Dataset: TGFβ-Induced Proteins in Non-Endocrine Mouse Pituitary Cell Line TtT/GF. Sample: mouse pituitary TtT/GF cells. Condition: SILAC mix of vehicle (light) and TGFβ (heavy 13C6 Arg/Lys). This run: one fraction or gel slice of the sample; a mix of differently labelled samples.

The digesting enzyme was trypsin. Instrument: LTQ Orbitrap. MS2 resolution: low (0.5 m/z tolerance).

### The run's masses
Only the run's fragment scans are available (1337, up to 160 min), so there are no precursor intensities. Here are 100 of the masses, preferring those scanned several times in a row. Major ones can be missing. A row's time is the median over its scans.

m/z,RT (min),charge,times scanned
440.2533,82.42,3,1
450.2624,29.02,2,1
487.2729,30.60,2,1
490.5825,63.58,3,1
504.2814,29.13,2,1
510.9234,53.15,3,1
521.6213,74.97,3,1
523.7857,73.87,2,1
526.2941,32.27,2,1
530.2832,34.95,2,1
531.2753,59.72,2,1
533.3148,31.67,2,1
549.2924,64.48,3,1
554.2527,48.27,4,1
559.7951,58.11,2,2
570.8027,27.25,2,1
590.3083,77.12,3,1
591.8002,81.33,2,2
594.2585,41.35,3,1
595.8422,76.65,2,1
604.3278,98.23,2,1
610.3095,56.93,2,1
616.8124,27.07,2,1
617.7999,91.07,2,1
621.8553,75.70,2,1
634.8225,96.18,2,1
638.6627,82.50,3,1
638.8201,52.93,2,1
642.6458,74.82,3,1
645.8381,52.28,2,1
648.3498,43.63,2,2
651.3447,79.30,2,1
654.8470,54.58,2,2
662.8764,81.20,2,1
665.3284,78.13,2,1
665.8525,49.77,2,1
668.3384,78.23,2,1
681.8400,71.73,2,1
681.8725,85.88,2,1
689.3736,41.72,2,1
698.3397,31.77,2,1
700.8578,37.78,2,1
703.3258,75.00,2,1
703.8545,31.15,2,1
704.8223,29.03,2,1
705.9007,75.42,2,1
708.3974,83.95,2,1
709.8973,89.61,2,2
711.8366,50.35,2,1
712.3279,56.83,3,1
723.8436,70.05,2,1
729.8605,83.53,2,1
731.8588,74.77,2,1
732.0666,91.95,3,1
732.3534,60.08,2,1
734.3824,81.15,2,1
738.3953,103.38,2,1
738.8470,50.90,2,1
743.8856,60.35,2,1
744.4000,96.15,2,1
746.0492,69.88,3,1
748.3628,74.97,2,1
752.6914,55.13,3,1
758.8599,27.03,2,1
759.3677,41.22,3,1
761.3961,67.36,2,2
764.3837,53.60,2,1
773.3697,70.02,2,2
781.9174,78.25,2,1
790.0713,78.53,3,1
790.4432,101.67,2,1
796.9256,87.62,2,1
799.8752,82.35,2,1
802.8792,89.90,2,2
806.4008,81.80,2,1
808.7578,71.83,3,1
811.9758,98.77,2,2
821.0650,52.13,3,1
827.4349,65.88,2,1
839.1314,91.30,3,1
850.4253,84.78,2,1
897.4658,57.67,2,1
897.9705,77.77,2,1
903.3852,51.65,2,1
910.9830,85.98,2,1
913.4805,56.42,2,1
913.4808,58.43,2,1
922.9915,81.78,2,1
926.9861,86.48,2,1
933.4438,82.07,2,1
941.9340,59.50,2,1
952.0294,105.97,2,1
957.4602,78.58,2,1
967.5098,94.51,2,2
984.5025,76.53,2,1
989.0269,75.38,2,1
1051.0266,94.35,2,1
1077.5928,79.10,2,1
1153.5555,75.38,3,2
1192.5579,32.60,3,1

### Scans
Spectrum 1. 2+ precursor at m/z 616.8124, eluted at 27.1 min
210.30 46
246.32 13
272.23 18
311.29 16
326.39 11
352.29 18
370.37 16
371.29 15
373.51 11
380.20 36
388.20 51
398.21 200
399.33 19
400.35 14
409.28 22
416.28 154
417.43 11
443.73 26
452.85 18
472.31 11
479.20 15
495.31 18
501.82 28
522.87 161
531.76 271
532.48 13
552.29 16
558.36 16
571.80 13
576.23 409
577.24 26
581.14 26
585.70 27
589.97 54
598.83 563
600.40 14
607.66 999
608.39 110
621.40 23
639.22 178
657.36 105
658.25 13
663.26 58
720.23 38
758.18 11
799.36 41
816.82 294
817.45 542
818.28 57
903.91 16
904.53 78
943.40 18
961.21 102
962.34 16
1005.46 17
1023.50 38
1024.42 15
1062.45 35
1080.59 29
Call: GLTGSPGSPGPDGK(+6.02) (high)
From: Collagen alpha-1(I) chain (Col1a1, P11087)
Fragment annotation: 210.30 = y2; 388.20 = a5; 398.21 = b5-H2O; 399.33 = b5-H2O M+1; 409.28 = y9++; 416.28 = b5; 417.43 = b5 M+1; 443.73 = y10-H2O++; 522.87 = y12-H2O++; 531.76 = y12++; 576.23 = y6; 577.24 = y6 M+1; 607.66 = p-H2O++; 639.22 = b8-H2O; 657.36 = b8; 658.25 = b8 M+1; 663.26 = y7; 720.23 = y8; 799.36 = y9-H2O; 817.45 = y9; 818.28 = y9 M+1; 904.53 = y10; 961.21 = y11; 962.34 = y11 M+1; 1023.50 = b12; 1024.42 = b12 M+1; 1080.59 = b13

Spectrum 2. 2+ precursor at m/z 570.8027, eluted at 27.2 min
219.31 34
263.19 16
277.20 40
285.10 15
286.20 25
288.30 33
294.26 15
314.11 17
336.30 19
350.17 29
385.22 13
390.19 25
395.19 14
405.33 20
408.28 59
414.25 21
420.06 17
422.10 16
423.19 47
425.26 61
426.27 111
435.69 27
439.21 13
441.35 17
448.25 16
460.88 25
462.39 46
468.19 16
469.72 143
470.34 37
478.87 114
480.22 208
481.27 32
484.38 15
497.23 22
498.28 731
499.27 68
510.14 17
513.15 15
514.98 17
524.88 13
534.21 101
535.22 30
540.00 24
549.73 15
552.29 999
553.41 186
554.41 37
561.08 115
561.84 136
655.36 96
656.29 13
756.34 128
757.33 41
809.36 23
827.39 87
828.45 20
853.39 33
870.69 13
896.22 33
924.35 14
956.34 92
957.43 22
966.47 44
Call: ALEATTEHIR (high)
From: Talin-1 (Tln1, P26039)
Fragment annotation: 286.20 = a3; 288.30 = y2; 408.28 = y3-NH3; 414.25 = y7++; 425.26 = y3; 469.72 = y8-H2O++; 478.87 = y8++; 561.84 = p-H2O++; 655.36 = y5; 656.29 = y5 M+1; 756.34 = y6; 757.33 = y6 M+1; 809.36 = y7-H2O; 827.39 = y7; 828.45 = y7 M+1; 853.39 = b8; 956.34 = y8; 957.43 = y8 M+1; 966.47 = b9

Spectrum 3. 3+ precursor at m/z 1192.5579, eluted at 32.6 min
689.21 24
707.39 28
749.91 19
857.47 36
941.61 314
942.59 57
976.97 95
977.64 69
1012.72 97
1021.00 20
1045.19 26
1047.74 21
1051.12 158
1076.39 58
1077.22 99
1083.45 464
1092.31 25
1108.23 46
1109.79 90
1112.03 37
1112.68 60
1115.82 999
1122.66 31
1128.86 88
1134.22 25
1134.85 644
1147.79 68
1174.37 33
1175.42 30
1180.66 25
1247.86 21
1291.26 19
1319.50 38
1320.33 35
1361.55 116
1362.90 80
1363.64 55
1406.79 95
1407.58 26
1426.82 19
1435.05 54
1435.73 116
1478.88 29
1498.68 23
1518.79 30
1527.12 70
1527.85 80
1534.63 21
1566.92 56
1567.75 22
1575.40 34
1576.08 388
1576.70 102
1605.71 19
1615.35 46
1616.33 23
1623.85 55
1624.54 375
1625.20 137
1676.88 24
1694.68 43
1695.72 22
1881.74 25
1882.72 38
Call: SSGPPPPSGSSGSEAAAGAAAPASQHPATGTGAVQTEAMK (high)
From: Caprin-1 (Caprin1, Q60865)
Fragment annotation: 857.47 = y17++; 941.61 = y19++; 976.97 = y20++; 1012.72 = y21++; 1051.12 = y35+++; 1083.45 = y36+++; 1108.23 = b26++; 1109.79 = y37-H2O+++; 1112.03 = y24++; 1115.82 = y37+++; 1134.85 = y38+++; 1247.86 = y27++; 1361.55 = y14; 1362.90 = y30++; 1406.79 = y31++; 1478.88 = y33++; 1498.68 = y15; 1527.12 = y34++; 1534.63 = b19-H2O; 1576.08 = y35++; 1605.71 = b20-H2O; 1623.85 = b20; 1624.54 = y36++; 1694.68 = b21; 1881.74 = y19

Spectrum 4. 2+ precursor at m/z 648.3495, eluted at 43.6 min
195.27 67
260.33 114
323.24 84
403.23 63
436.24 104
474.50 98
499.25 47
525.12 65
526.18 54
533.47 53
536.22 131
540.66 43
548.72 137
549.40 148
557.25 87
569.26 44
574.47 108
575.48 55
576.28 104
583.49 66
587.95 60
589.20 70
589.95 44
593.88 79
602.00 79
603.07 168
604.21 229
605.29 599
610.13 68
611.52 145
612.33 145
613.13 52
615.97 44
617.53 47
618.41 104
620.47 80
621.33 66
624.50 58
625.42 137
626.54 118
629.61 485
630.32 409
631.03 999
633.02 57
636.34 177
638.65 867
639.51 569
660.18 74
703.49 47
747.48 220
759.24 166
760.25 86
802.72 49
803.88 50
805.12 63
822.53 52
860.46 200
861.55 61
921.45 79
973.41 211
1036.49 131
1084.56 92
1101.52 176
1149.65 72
Call: GHQLLSADVDIK (high)
From: Vesicle-fusing ATPase (Nsf, P46460)
Fragment annotation: 195.27 = b2; 260.33 = y2; 323.24 = b3; 436.24 = b4; 474.50 = y4; 549.40 = b5; 589.20 = y5; 618.41 = b6-H2O; 636.34 = b6; 747.48 = y7; 822.53 = b8; 860.46 = y8; 861.55 = y8 M+1; 921.45 = b9; 973.41 = y9; 1036.49 = b10; 1084.56 = y10-NH3; 1101.52 = y10; 1149.65 = b11

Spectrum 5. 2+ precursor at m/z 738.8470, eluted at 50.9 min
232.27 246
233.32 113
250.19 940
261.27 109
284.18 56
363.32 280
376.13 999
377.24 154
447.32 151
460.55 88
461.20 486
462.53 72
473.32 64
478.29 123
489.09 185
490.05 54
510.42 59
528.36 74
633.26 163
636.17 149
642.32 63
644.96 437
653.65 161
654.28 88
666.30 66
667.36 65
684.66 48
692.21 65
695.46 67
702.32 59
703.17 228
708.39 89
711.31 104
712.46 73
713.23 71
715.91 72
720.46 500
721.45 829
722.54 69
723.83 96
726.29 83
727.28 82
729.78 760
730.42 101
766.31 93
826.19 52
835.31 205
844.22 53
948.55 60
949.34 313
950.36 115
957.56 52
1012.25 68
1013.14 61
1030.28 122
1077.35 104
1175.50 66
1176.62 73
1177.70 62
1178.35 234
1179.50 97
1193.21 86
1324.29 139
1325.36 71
Call: GLQTQNSDWYMK(+6.02) (high)
From: Ras GTPase-activating-like protein IQGAP1 (Iqgap1, Q9JKF1)
Fragment annotation: 284.18 = y2; 447.32 = y3; 528.36 = b5; 633.26 = y4; 642.32 = b6; 644.96 = y10-H2O++; 653.65 = y10++; 711.31 = b7-H2O; 729.78 = p-H2O++; 826.19 = b8-H2O; 835.31 = y6; 844.22 = b8; 949.34 = y7; 950.36 = y7 M+1; 1012.25 = b9-H2O; 1030.28 = b9; 1077.35 = y8; 1175.50 = b10-H2O; 1176.62 = b10-NH3; 1177.70 = b10-NH3 M+1; 1178.35 = y9; 1179.50 = y9 M+1; 1193.21 = b10; 1324.29 = b11; 1325.36 = b11 M+1

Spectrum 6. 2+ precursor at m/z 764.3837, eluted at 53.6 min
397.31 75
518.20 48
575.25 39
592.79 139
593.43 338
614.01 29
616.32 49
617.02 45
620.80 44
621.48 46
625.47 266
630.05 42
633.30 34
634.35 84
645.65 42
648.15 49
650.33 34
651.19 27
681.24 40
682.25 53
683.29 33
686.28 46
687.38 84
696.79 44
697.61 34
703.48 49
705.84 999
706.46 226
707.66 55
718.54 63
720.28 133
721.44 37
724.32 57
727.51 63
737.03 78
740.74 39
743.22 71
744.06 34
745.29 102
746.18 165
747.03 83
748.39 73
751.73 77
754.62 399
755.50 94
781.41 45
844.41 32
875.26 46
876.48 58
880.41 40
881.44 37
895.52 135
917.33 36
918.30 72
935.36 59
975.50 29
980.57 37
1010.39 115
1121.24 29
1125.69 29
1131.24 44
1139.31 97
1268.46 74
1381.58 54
Call: LFQEDNGMPVHLK (high)
From: Cytochrome c oxidase subunit 7A2, mitochondrial (Cox7a2, P48771)
Fragment annotation: 397.31 = y3; 518.20 = b4; 575.25 = y5-H2O; 593.43 = y5; 633.30 = b5; 634.35 = y11++; 724.32 = y6; 781.41 = y7; 895.52 = y8; 917.33 = b8-H2O; 918.30 = b8-NH3; 935.36 = b8; 1010.39 = y9; 1139.31 = y10; 1268.46 = b11; 1381.58 = b12

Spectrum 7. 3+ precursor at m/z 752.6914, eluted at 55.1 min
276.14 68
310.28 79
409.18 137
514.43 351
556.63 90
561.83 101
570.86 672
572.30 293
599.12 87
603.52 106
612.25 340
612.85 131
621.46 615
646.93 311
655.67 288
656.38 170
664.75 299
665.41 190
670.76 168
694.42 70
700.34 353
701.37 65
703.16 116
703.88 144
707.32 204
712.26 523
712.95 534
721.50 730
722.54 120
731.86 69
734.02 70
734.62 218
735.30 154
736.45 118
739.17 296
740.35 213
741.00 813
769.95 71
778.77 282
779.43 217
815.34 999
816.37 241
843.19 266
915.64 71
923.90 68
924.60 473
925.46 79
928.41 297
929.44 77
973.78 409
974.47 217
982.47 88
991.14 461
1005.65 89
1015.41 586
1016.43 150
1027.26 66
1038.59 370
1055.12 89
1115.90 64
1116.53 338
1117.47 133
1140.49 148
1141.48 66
Call: FQSSHHSTDITSLDQYVER(+6.02) (high)
From: Endoplasmin (Hsp90b1, P08113)
Fragment annotation: 276.14 = b2; 310.28 = y2; 409.18 = y3; 514.43 = b9++; 561.83 = b10-H2O++; 570.86 = b10++; 572.30 = y4; 612.25 = b11-H2O++; 621.46 = b11++; 664.75 = b12++; 700.34 = y5; 701.37 = y5 M+1; 703.88 = y18+++; 707.32 = b6-NH3; 712.26 = b13-H2O++; 721.50 = b13++; 769.95 = b14-H2O++; 778.77 = b14++; 815.34 = y6; 816.37 = y6 M+1; 843.19 = b15++; 924.60 = b16++; 928.41 = y7; 929.44 = y7 M+1; 973.78 = b17++; 991.14 = y17++; 1015.41 = y8; 1016.43 = y8 M+1; 1027.26 = b9; 1038.59 = b18++; 1055.12 = y18++; 1116.53 = y9; 1117.47 = y9 M+1; 1140.49 = b10; 1141.48 = b10 M+1

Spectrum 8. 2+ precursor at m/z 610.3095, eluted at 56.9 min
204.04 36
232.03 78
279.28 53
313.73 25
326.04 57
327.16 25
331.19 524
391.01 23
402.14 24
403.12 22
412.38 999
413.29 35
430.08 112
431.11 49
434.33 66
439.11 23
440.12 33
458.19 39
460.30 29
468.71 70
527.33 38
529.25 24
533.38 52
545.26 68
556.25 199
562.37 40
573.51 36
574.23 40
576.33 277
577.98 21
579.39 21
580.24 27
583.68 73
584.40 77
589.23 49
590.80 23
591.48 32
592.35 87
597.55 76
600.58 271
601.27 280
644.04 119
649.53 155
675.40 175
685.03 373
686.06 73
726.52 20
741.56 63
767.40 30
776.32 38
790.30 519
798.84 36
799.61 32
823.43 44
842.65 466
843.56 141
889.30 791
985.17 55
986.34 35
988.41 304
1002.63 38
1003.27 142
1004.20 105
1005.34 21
Call: C(+57.02)AVVDVPFGGAK (high)
From: Glutamate dehydrogenase 1, mitochondrial (Glud1, P26443)
Fragment annotation: 204.04 = a2; 232.03 = b2; 331.19 = b3; 402.14 = a4; 430.08 = b4; 545.26 = b5; 576.33 = y6; 601.27 = p-H2O++; 644.04 = b6; 675.40 = y7; 790.30 = y8; 889.30 = y9; 988.41 = y10

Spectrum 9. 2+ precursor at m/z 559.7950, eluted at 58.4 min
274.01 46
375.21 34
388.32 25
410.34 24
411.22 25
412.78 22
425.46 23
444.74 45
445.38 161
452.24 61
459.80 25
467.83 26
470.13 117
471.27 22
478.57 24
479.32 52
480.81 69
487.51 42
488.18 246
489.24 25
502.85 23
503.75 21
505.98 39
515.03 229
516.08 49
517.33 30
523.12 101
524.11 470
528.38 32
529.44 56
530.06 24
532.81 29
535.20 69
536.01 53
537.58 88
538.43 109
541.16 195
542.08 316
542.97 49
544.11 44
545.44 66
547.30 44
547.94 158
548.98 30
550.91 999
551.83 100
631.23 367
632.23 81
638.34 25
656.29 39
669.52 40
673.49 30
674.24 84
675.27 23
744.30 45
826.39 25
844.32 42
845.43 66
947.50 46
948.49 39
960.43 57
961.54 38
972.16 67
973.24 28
Call: SADTLWGIQK (high)
From: L-lactate dehydrogenase A chain (Ldha, P06151)
Fragment annotation: 274.01 = b3; 375.21 = b4; 388.32 = y3; 445.38 = y4; 470.13 = b5-H2O; 471.27 = b5-H2O M+1; 488.18 = b5; 489.24 = b5 M+1; 550.91 = p-H2O++; 631.23 = y5; 632.23 = y5 M+1; 656.29 = b6-H2O; 674.24 = b6; 675.27 = b6 M+1; 744.30 = y6; 826.39 = b8-H2O; 844.32 = b8; 845.43 = y7; 960.43 = y8; 961.54 = y8 M+1

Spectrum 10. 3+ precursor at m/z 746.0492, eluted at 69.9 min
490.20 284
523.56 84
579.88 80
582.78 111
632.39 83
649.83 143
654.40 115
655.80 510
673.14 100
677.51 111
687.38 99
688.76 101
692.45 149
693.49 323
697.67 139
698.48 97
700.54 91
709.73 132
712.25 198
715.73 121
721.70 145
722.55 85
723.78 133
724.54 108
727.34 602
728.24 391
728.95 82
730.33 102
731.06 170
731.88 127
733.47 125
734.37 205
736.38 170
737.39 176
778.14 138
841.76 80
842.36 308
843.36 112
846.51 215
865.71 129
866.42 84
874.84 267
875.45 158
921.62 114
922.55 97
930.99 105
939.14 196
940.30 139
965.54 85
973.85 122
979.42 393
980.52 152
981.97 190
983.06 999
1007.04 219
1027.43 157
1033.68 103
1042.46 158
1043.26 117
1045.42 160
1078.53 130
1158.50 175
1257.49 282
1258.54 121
Call: TGISEGHTVYIVHDGFEGLAK(+6.02) (high)
From: ATP-dependent 6-phosphofructokinase, liver type (Pfkl, P12382)
Fragment annotation: 490.20 = y9++; 579.88 = b11++; 655.80 = y18+++; 693.49 = y19+++; 727.34 = y7; 778.14 = y14++; 842.36 = y8; 843.36 = y8 M+1; 846.51 = y15++; 874.84 = y16++; 979.42 = y9; 980.52 = y9 M+1; 983.06 = y18++; 1007.04 = b19++; 1027.43 = b10-H2O; 1042.46 = b20++; 1045.42 = b10; 1078.53 = y10; 1158.50 = b11; 1257.49 = b12; 1258.54 = b12 M+1

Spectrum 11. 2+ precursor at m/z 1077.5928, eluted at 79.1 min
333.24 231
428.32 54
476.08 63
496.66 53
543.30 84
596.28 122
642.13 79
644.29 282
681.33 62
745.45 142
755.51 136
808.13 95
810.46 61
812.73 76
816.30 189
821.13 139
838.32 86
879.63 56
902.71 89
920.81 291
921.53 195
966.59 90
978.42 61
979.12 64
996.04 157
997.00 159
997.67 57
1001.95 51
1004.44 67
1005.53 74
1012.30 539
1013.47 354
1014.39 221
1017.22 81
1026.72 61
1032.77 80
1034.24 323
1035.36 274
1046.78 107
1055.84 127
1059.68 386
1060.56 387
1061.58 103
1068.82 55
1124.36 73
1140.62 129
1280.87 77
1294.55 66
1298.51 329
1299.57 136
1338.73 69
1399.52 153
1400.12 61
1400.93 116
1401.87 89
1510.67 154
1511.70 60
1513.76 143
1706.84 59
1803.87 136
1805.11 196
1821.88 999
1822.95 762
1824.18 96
Call: VVDSLQLTGTKPVATPVDWK (high)
From: Peroxiredoxin-6 (Prdx6, O08709)
Fragment annotation: 333.24 = y2; 642.13 = b6; 644.29 = y5; 745.45 = y6; 755.51 = b7; 816.30 = y7; 821.13 = y15++; 838.32 = b8-H2O; 920.81 = y17++; 978.42 = y18++; 1004.44 = b19++; 1012.30 = y9; 1013.47 = y9 M+1; 1124.36 = b11-H2O; 1140.62 = y10; 1298.51 = y12; 1299.57 = y12 M+1; 1338.73 = b13; 1399.52 = y13; 1510.67 = b15; 1511.70 = b15 M+1; 1706.84 = b17; 1803.87 = b18-H2O; 1821.88 = b18; 1822.95 = b18 M+1

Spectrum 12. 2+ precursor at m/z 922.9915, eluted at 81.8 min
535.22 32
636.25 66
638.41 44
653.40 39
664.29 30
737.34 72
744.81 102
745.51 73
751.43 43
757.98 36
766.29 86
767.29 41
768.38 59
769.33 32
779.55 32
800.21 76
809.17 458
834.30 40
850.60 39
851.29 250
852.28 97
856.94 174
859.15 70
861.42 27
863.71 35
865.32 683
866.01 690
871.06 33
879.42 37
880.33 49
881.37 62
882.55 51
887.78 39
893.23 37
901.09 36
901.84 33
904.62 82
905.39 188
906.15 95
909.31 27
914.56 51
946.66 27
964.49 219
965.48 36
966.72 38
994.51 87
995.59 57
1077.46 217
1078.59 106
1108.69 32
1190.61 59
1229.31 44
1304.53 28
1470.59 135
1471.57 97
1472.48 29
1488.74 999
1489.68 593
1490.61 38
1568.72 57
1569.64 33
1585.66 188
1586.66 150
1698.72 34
Call: DLKPSNLLLNTTC(+57.02)DLK (low); alternatively DLKPSNLLINTTC(+57.02)DLK (low)
I/L variants: identical fragment masses.
From: Mitogen-activated protein kinase 1 (Mapk1, P63085) (or a close relative)
Fragment annotation, taking the likeliest candidate: 535.22 = y4; 636.25 = y5; 638.41 = b6-NH3; 737.34 = y6; 744.81 = y13++; 751.43 = b7-NH3; 768.38 = b7; 769.33 = b7 M+1; 809.17 = y14++; 834.30 = y7-NH3; 851.29 = y7; 852.28 = y7 M+1; 865.32 = y15++; 881.37 = b8; 964.49 = y8; 965.48 = y8 M+1; 994.51 = b9; 995.59 = b9 M+1; 1077.46 = y9; 1078.59 = y9 M+1; 1108.69 = b10; 1190.61 = y10; 1304.53 = y11; 1470.59 = b13; 1471.57 = b13 M+1; 1488.74 = y13; 1489.68 = y13 M+1; 1568.72 = b14-NH3; 1569.64 = b14-NH3 M+1; 1585.66 = b14; 1586.66 = b14 M+1; 1698.72 = b15

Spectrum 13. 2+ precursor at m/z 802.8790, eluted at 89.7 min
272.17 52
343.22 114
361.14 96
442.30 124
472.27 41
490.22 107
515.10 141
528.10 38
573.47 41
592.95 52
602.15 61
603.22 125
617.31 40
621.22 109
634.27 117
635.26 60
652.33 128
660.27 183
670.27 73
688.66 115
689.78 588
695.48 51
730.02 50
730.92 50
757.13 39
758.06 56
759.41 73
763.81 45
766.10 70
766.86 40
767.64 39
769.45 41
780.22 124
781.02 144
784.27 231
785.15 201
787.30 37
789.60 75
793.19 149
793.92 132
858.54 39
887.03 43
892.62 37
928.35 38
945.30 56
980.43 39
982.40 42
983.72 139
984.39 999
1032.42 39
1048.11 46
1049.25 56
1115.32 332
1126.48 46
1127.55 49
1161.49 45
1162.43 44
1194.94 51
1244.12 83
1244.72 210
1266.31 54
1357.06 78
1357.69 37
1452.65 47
Call: C(+57.02)SIEMPNISYAWK(+6.02) (high)
From: Nucleolar RNA helicase 2 (Ddx21, Q9JIK5)
Fragment annotation: 343.22 = b3-H2O; 361.14 = b3; 472.27 = b4-H2O; 490.22 = b4; 573.47 = y4; 603.22 = b5-H2O; 621.22 = b5; 660.27 = y5; 793.92 = p-H2O++; 928.35 = b8-NH3; 945.30 = b8; 984.39 = y8; 1032.42 = b9; 1115.32 = y9; 1244.72 = y10; 1266.31 = b11; 1357.69 = y11; 1452.65 = b12

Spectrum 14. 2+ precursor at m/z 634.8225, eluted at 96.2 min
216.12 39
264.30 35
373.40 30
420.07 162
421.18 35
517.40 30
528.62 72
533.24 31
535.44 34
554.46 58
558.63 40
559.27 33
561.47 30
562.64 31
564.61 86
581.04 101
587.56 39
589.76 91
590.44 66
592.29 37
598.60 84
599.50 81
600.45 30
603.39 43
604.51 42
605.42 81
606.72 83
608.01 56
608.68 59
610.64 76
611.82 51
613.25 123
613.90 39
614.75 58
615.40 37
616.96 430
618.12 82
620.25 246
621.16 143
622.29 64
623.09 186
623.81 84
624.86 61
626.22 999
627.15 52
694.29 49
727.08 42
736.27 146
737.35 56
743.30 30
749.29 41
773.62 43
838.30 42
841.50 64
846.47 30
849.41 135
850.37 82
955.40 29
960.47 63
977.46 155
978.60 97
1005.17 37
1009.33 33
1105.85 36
Call: C(+57.02)MQLTDFILK (high)
From: Large ribosomal subunit protein eL14 (Rpl14, Q9CR57)
Fragment annotation: 373.40 = y3; 420.07 = b3; 421.18 = b3 M+1; 533.24 = b4; 626.22 = p-H2O++; 736.27 = y6; 737.35 = y6 M+1; 749.29 = b6; 849.41 = y7; 850.37 = y7 M+1; 960.47 = y8-NH3; 977.46 = y8; 978.60 = y8 M+1; 1009.33 = b8

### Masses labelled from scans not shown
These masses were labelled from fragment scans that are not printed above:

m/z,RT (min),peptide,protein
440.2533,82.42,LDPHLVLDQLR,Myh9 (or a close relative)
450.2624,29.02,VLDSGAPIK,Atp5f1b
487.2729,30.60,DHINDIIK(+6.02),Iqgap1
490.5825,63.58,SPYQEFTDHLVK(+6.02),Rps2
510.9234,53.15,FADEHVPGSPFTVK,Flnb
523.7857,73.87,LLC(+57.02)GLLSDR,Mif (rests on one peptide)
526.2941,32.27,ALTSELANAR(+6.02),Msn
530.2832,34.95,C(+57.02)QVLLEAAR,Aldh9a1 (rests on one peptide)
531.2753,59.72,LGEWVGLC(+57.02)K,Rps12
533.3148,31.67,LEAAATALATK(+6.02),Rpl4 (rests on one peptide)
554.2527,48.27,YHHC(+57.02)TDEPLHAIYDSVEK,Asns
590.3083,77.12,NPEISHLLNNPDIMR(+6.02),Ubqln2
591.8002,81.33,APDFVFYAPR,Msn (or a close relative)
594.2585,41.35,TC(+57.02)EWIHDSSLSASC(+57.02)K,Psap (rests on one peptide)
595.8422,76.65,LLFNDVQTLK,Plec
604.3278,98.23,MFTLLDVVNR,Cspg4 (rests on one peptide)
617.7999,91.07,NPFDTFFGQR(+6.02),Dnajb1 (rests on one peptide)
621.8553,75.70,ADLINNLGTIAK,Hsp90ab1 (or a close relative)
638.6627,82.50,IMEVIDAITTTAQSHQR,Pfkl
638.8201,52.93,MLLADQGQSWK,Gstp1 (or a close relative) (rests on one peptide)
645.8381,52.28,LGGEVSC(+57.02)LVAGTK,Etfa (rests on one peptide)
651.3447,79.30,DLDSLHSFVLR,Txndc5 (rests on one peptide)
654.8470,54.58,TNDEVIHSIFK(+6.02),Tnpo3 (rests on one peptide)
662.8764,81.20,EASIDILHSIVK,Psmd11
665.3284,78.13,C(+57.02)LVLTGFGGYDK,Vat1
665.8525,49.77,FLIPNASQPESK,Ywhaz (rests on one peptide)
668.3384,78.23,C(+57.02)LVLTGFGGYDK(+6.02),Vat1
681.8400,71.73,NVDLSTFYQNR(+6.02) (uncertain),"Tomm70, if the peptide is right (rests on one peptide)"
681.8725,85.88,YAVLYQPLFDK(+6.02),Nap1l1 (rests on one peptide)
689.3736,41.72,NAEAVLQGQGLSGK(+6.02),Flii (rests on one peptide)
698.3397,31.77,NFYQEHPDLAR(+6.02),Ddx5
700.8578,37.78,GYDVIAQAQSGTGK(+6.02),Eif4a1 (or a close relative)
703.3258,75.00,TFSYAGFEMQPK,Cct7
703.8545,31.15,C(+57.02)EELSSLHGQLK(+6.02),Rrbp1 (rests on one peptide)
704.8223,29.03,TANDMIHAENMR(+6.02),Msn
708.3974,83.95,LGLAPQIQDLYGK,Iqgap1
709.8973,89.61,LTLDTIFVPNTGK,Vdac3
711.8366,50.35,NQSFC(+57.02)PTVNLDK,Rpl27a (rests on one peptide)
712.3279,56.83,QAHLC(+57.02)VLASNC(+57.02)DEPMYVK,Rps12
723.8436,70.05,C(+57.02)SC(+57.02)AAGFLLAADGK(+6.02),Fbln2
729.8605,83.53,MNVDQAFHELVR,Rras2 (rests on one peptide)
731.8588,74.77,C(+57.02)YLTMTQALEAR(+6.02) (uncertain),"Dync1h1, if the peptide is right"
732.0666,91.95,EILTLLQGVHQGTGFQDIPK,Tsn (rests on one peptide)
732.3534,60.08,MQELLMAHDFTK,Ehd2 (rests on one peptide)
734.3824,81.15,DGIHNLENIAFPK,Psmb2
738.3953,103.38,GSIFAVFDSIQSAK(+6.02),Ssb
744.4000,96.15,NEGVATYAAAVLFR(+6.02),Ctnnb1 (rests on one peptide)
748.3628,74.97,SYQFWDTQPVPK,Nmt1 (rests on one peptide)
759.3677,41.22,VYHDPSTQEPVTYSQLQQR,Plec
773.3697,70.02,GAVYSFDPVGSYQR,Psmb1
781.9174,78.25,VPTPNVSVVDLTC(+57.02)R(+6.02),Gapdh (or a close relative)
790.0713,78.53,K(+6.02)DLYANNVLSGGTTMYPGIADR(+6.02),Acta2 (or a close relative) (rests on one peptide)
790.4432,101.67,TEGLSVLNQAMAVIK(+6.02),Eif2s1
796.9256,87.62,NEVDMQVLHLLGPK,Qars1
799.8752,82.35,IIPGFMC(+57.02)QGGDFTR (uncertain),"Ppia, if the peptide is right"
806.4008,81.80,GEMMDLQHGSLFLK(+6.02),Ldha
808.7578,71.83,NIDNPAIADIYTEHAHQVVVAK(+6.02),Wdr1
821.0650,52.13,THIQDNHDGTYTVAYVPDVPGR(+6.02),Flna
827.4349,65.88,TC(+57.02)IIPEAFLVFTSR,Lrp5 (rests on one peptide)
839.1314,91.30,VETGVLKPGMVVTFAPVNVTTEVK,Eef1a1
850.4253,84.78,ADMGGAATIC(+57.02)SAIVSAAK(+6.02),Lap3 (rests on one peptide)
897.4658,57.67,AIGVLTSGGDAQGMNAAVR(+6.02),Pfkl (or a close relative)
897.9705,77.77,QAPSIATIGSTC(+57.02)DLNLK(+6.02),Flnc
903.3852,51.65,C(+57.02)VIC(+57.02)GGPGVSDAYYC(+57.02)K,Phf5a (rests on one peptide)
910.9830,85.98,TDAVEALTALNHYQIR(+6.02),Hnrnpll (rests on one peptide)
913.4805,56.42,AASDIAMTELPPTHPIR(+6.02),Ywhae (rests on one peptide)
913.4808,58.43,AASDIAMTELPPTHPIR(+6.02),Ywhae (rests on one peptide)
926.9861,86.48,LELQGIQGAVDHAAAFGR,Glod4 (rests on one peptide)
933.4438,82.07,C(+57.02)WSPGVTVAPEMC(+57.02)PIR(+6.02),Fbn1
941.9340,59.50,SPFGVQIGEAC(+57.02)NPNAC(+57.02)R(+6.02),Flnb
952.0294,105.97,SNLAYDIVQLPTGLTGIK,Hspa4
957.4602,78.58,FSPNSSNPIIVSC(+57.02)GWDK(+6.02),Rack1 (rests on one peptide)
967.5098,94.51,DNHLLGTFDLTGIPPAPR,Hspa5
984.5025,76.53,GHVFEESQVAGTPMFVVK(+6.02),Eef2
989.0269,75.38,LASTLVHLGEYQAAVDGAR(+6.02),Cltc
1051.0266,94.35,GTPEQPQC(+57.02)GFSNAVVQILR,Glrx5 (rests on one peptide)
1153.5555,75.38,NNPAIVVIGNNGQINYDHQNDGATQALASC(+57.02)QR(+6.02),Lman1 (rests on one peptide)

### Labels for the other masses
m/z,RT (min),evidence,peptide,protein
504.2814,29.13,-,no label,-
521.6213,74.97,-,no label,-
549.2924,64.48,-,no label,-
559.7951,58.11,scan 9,SADTLWGIQK,Ldha
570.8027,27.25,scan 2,ALEATTEHIR,Tln1
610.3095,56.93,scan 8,C(+57.02)AVVDVPFGGAK,Glud1
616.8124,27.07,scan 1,GLTGSPGSPGPDGK(+6.02),Col1a1
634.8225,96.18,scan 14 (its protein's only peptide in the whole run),C(+57.02)MQLTDFILK,Rpl14 (rests on one peptide)
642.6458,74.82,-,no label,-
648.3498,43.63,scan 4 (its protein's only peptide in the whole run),GHQLLSADVDIK,Nsf (rests on one peptide)
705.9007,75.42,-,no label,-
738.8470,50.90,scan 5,GLQTQNSDWYMK(+6.02),Iqgap1
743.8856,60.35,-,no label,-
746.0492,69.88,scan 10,TGISEGHTVYIVHDGFEGLAK(+6.02),Pfkl
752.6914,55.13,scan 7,FQSSHHSTDITSLDQYVER(+6.02),Hsp90b1
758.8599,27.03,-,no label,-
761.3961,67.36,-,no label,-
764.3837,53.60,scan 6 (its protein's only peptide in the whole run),LFQEDNGMPVHLK,Cox7a2 (rests on one peptide)
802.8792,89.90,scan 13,C(+57.02)SIEMPNISYAWK(+6.02),Ddx21
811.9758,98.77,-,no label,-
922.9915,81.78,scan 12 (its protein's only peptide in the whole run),DLKPSNLLLNTTC(+57.02)DLK (I or L uncertain),Mapk1 (or a close relative) (rests on one peptide)
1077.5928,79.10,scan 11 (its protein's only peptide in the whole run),VVDSLQLTGTKPVATPVDWK,Prdx6 (rests on one peptide)
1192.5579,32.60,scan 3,SSGPPPPSGSSGSEAAAGAAAPASQHPATGTGAVQTEAMK,Caprin1

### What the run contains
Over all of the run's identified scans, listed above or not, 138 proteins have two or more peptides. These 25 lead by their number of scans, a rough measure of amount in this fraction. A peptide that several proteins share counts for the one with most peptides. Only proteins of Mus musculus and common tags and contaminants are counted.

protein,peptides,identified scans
"Trypsin (P00761, Sus scrofa), a common contaminant",3,55
"Plectin (Plec, Q9QXS1)",12,18
"Fibronectin (Fn1, P11276)",10,18
"Filamin-B (Flnb, Q80X90)",10,17
"Filamin-A (Flna, Q8BTM8)",13,16
"Prelamin-A/C (Lmna, P48678)",5,12
"Phosphoglycerate kinase 1 (Pgk1, P09411)",5,11
"Clathrin heavy chain 1 (Cltc, Q68FD5)",5,11
"Myosin-9 (Myh9, Q8VDD5)",4,11
"Small ribosomal subunit protein uS5 (Rps2, P25444)",2,11
"L-lactate dehydrogenase A chain (Ldha, P06151)",3,10
"ATP-dependent 6-phosphofructokinase, liver type (Pfkl, P12382)",4,9
"Endoplasmin (Hsp90b1, P08113)",3,9
"Histone H4 (H4c1, P62806)",2,9
"Importin-5 (Ipo5, Q8BKC5)",6,8
"Cytoplasmic dynein 1 heavy chain 1 (Dync1h1, Q9JHU4)",6,8
"Talin-1 (Tln1, P26039)",6,8
"Tubulin alpha-1A chain (Tuba1a, P68369) (or a close relative)",4,8
"Heat shock cognate 71 kDa protein (Hspa8, P63017)",3,8
"Moesin (Msn, P26041)",3,8
"Endoplasmic reticulum chaperone BiP (Hspa5, P20029)",2,8
"Vinculin (Vcl, Q64727)",5,7
"Stress-70 protein, mitochondrial (Hspa9, P38647)",4,7
"Dihydropyrimidinase-related protein 3 (Dpysl3, Q62188)",4,7
"Heat shock protein HSP 90-beta (Hsp90ab1, P11499)",3,7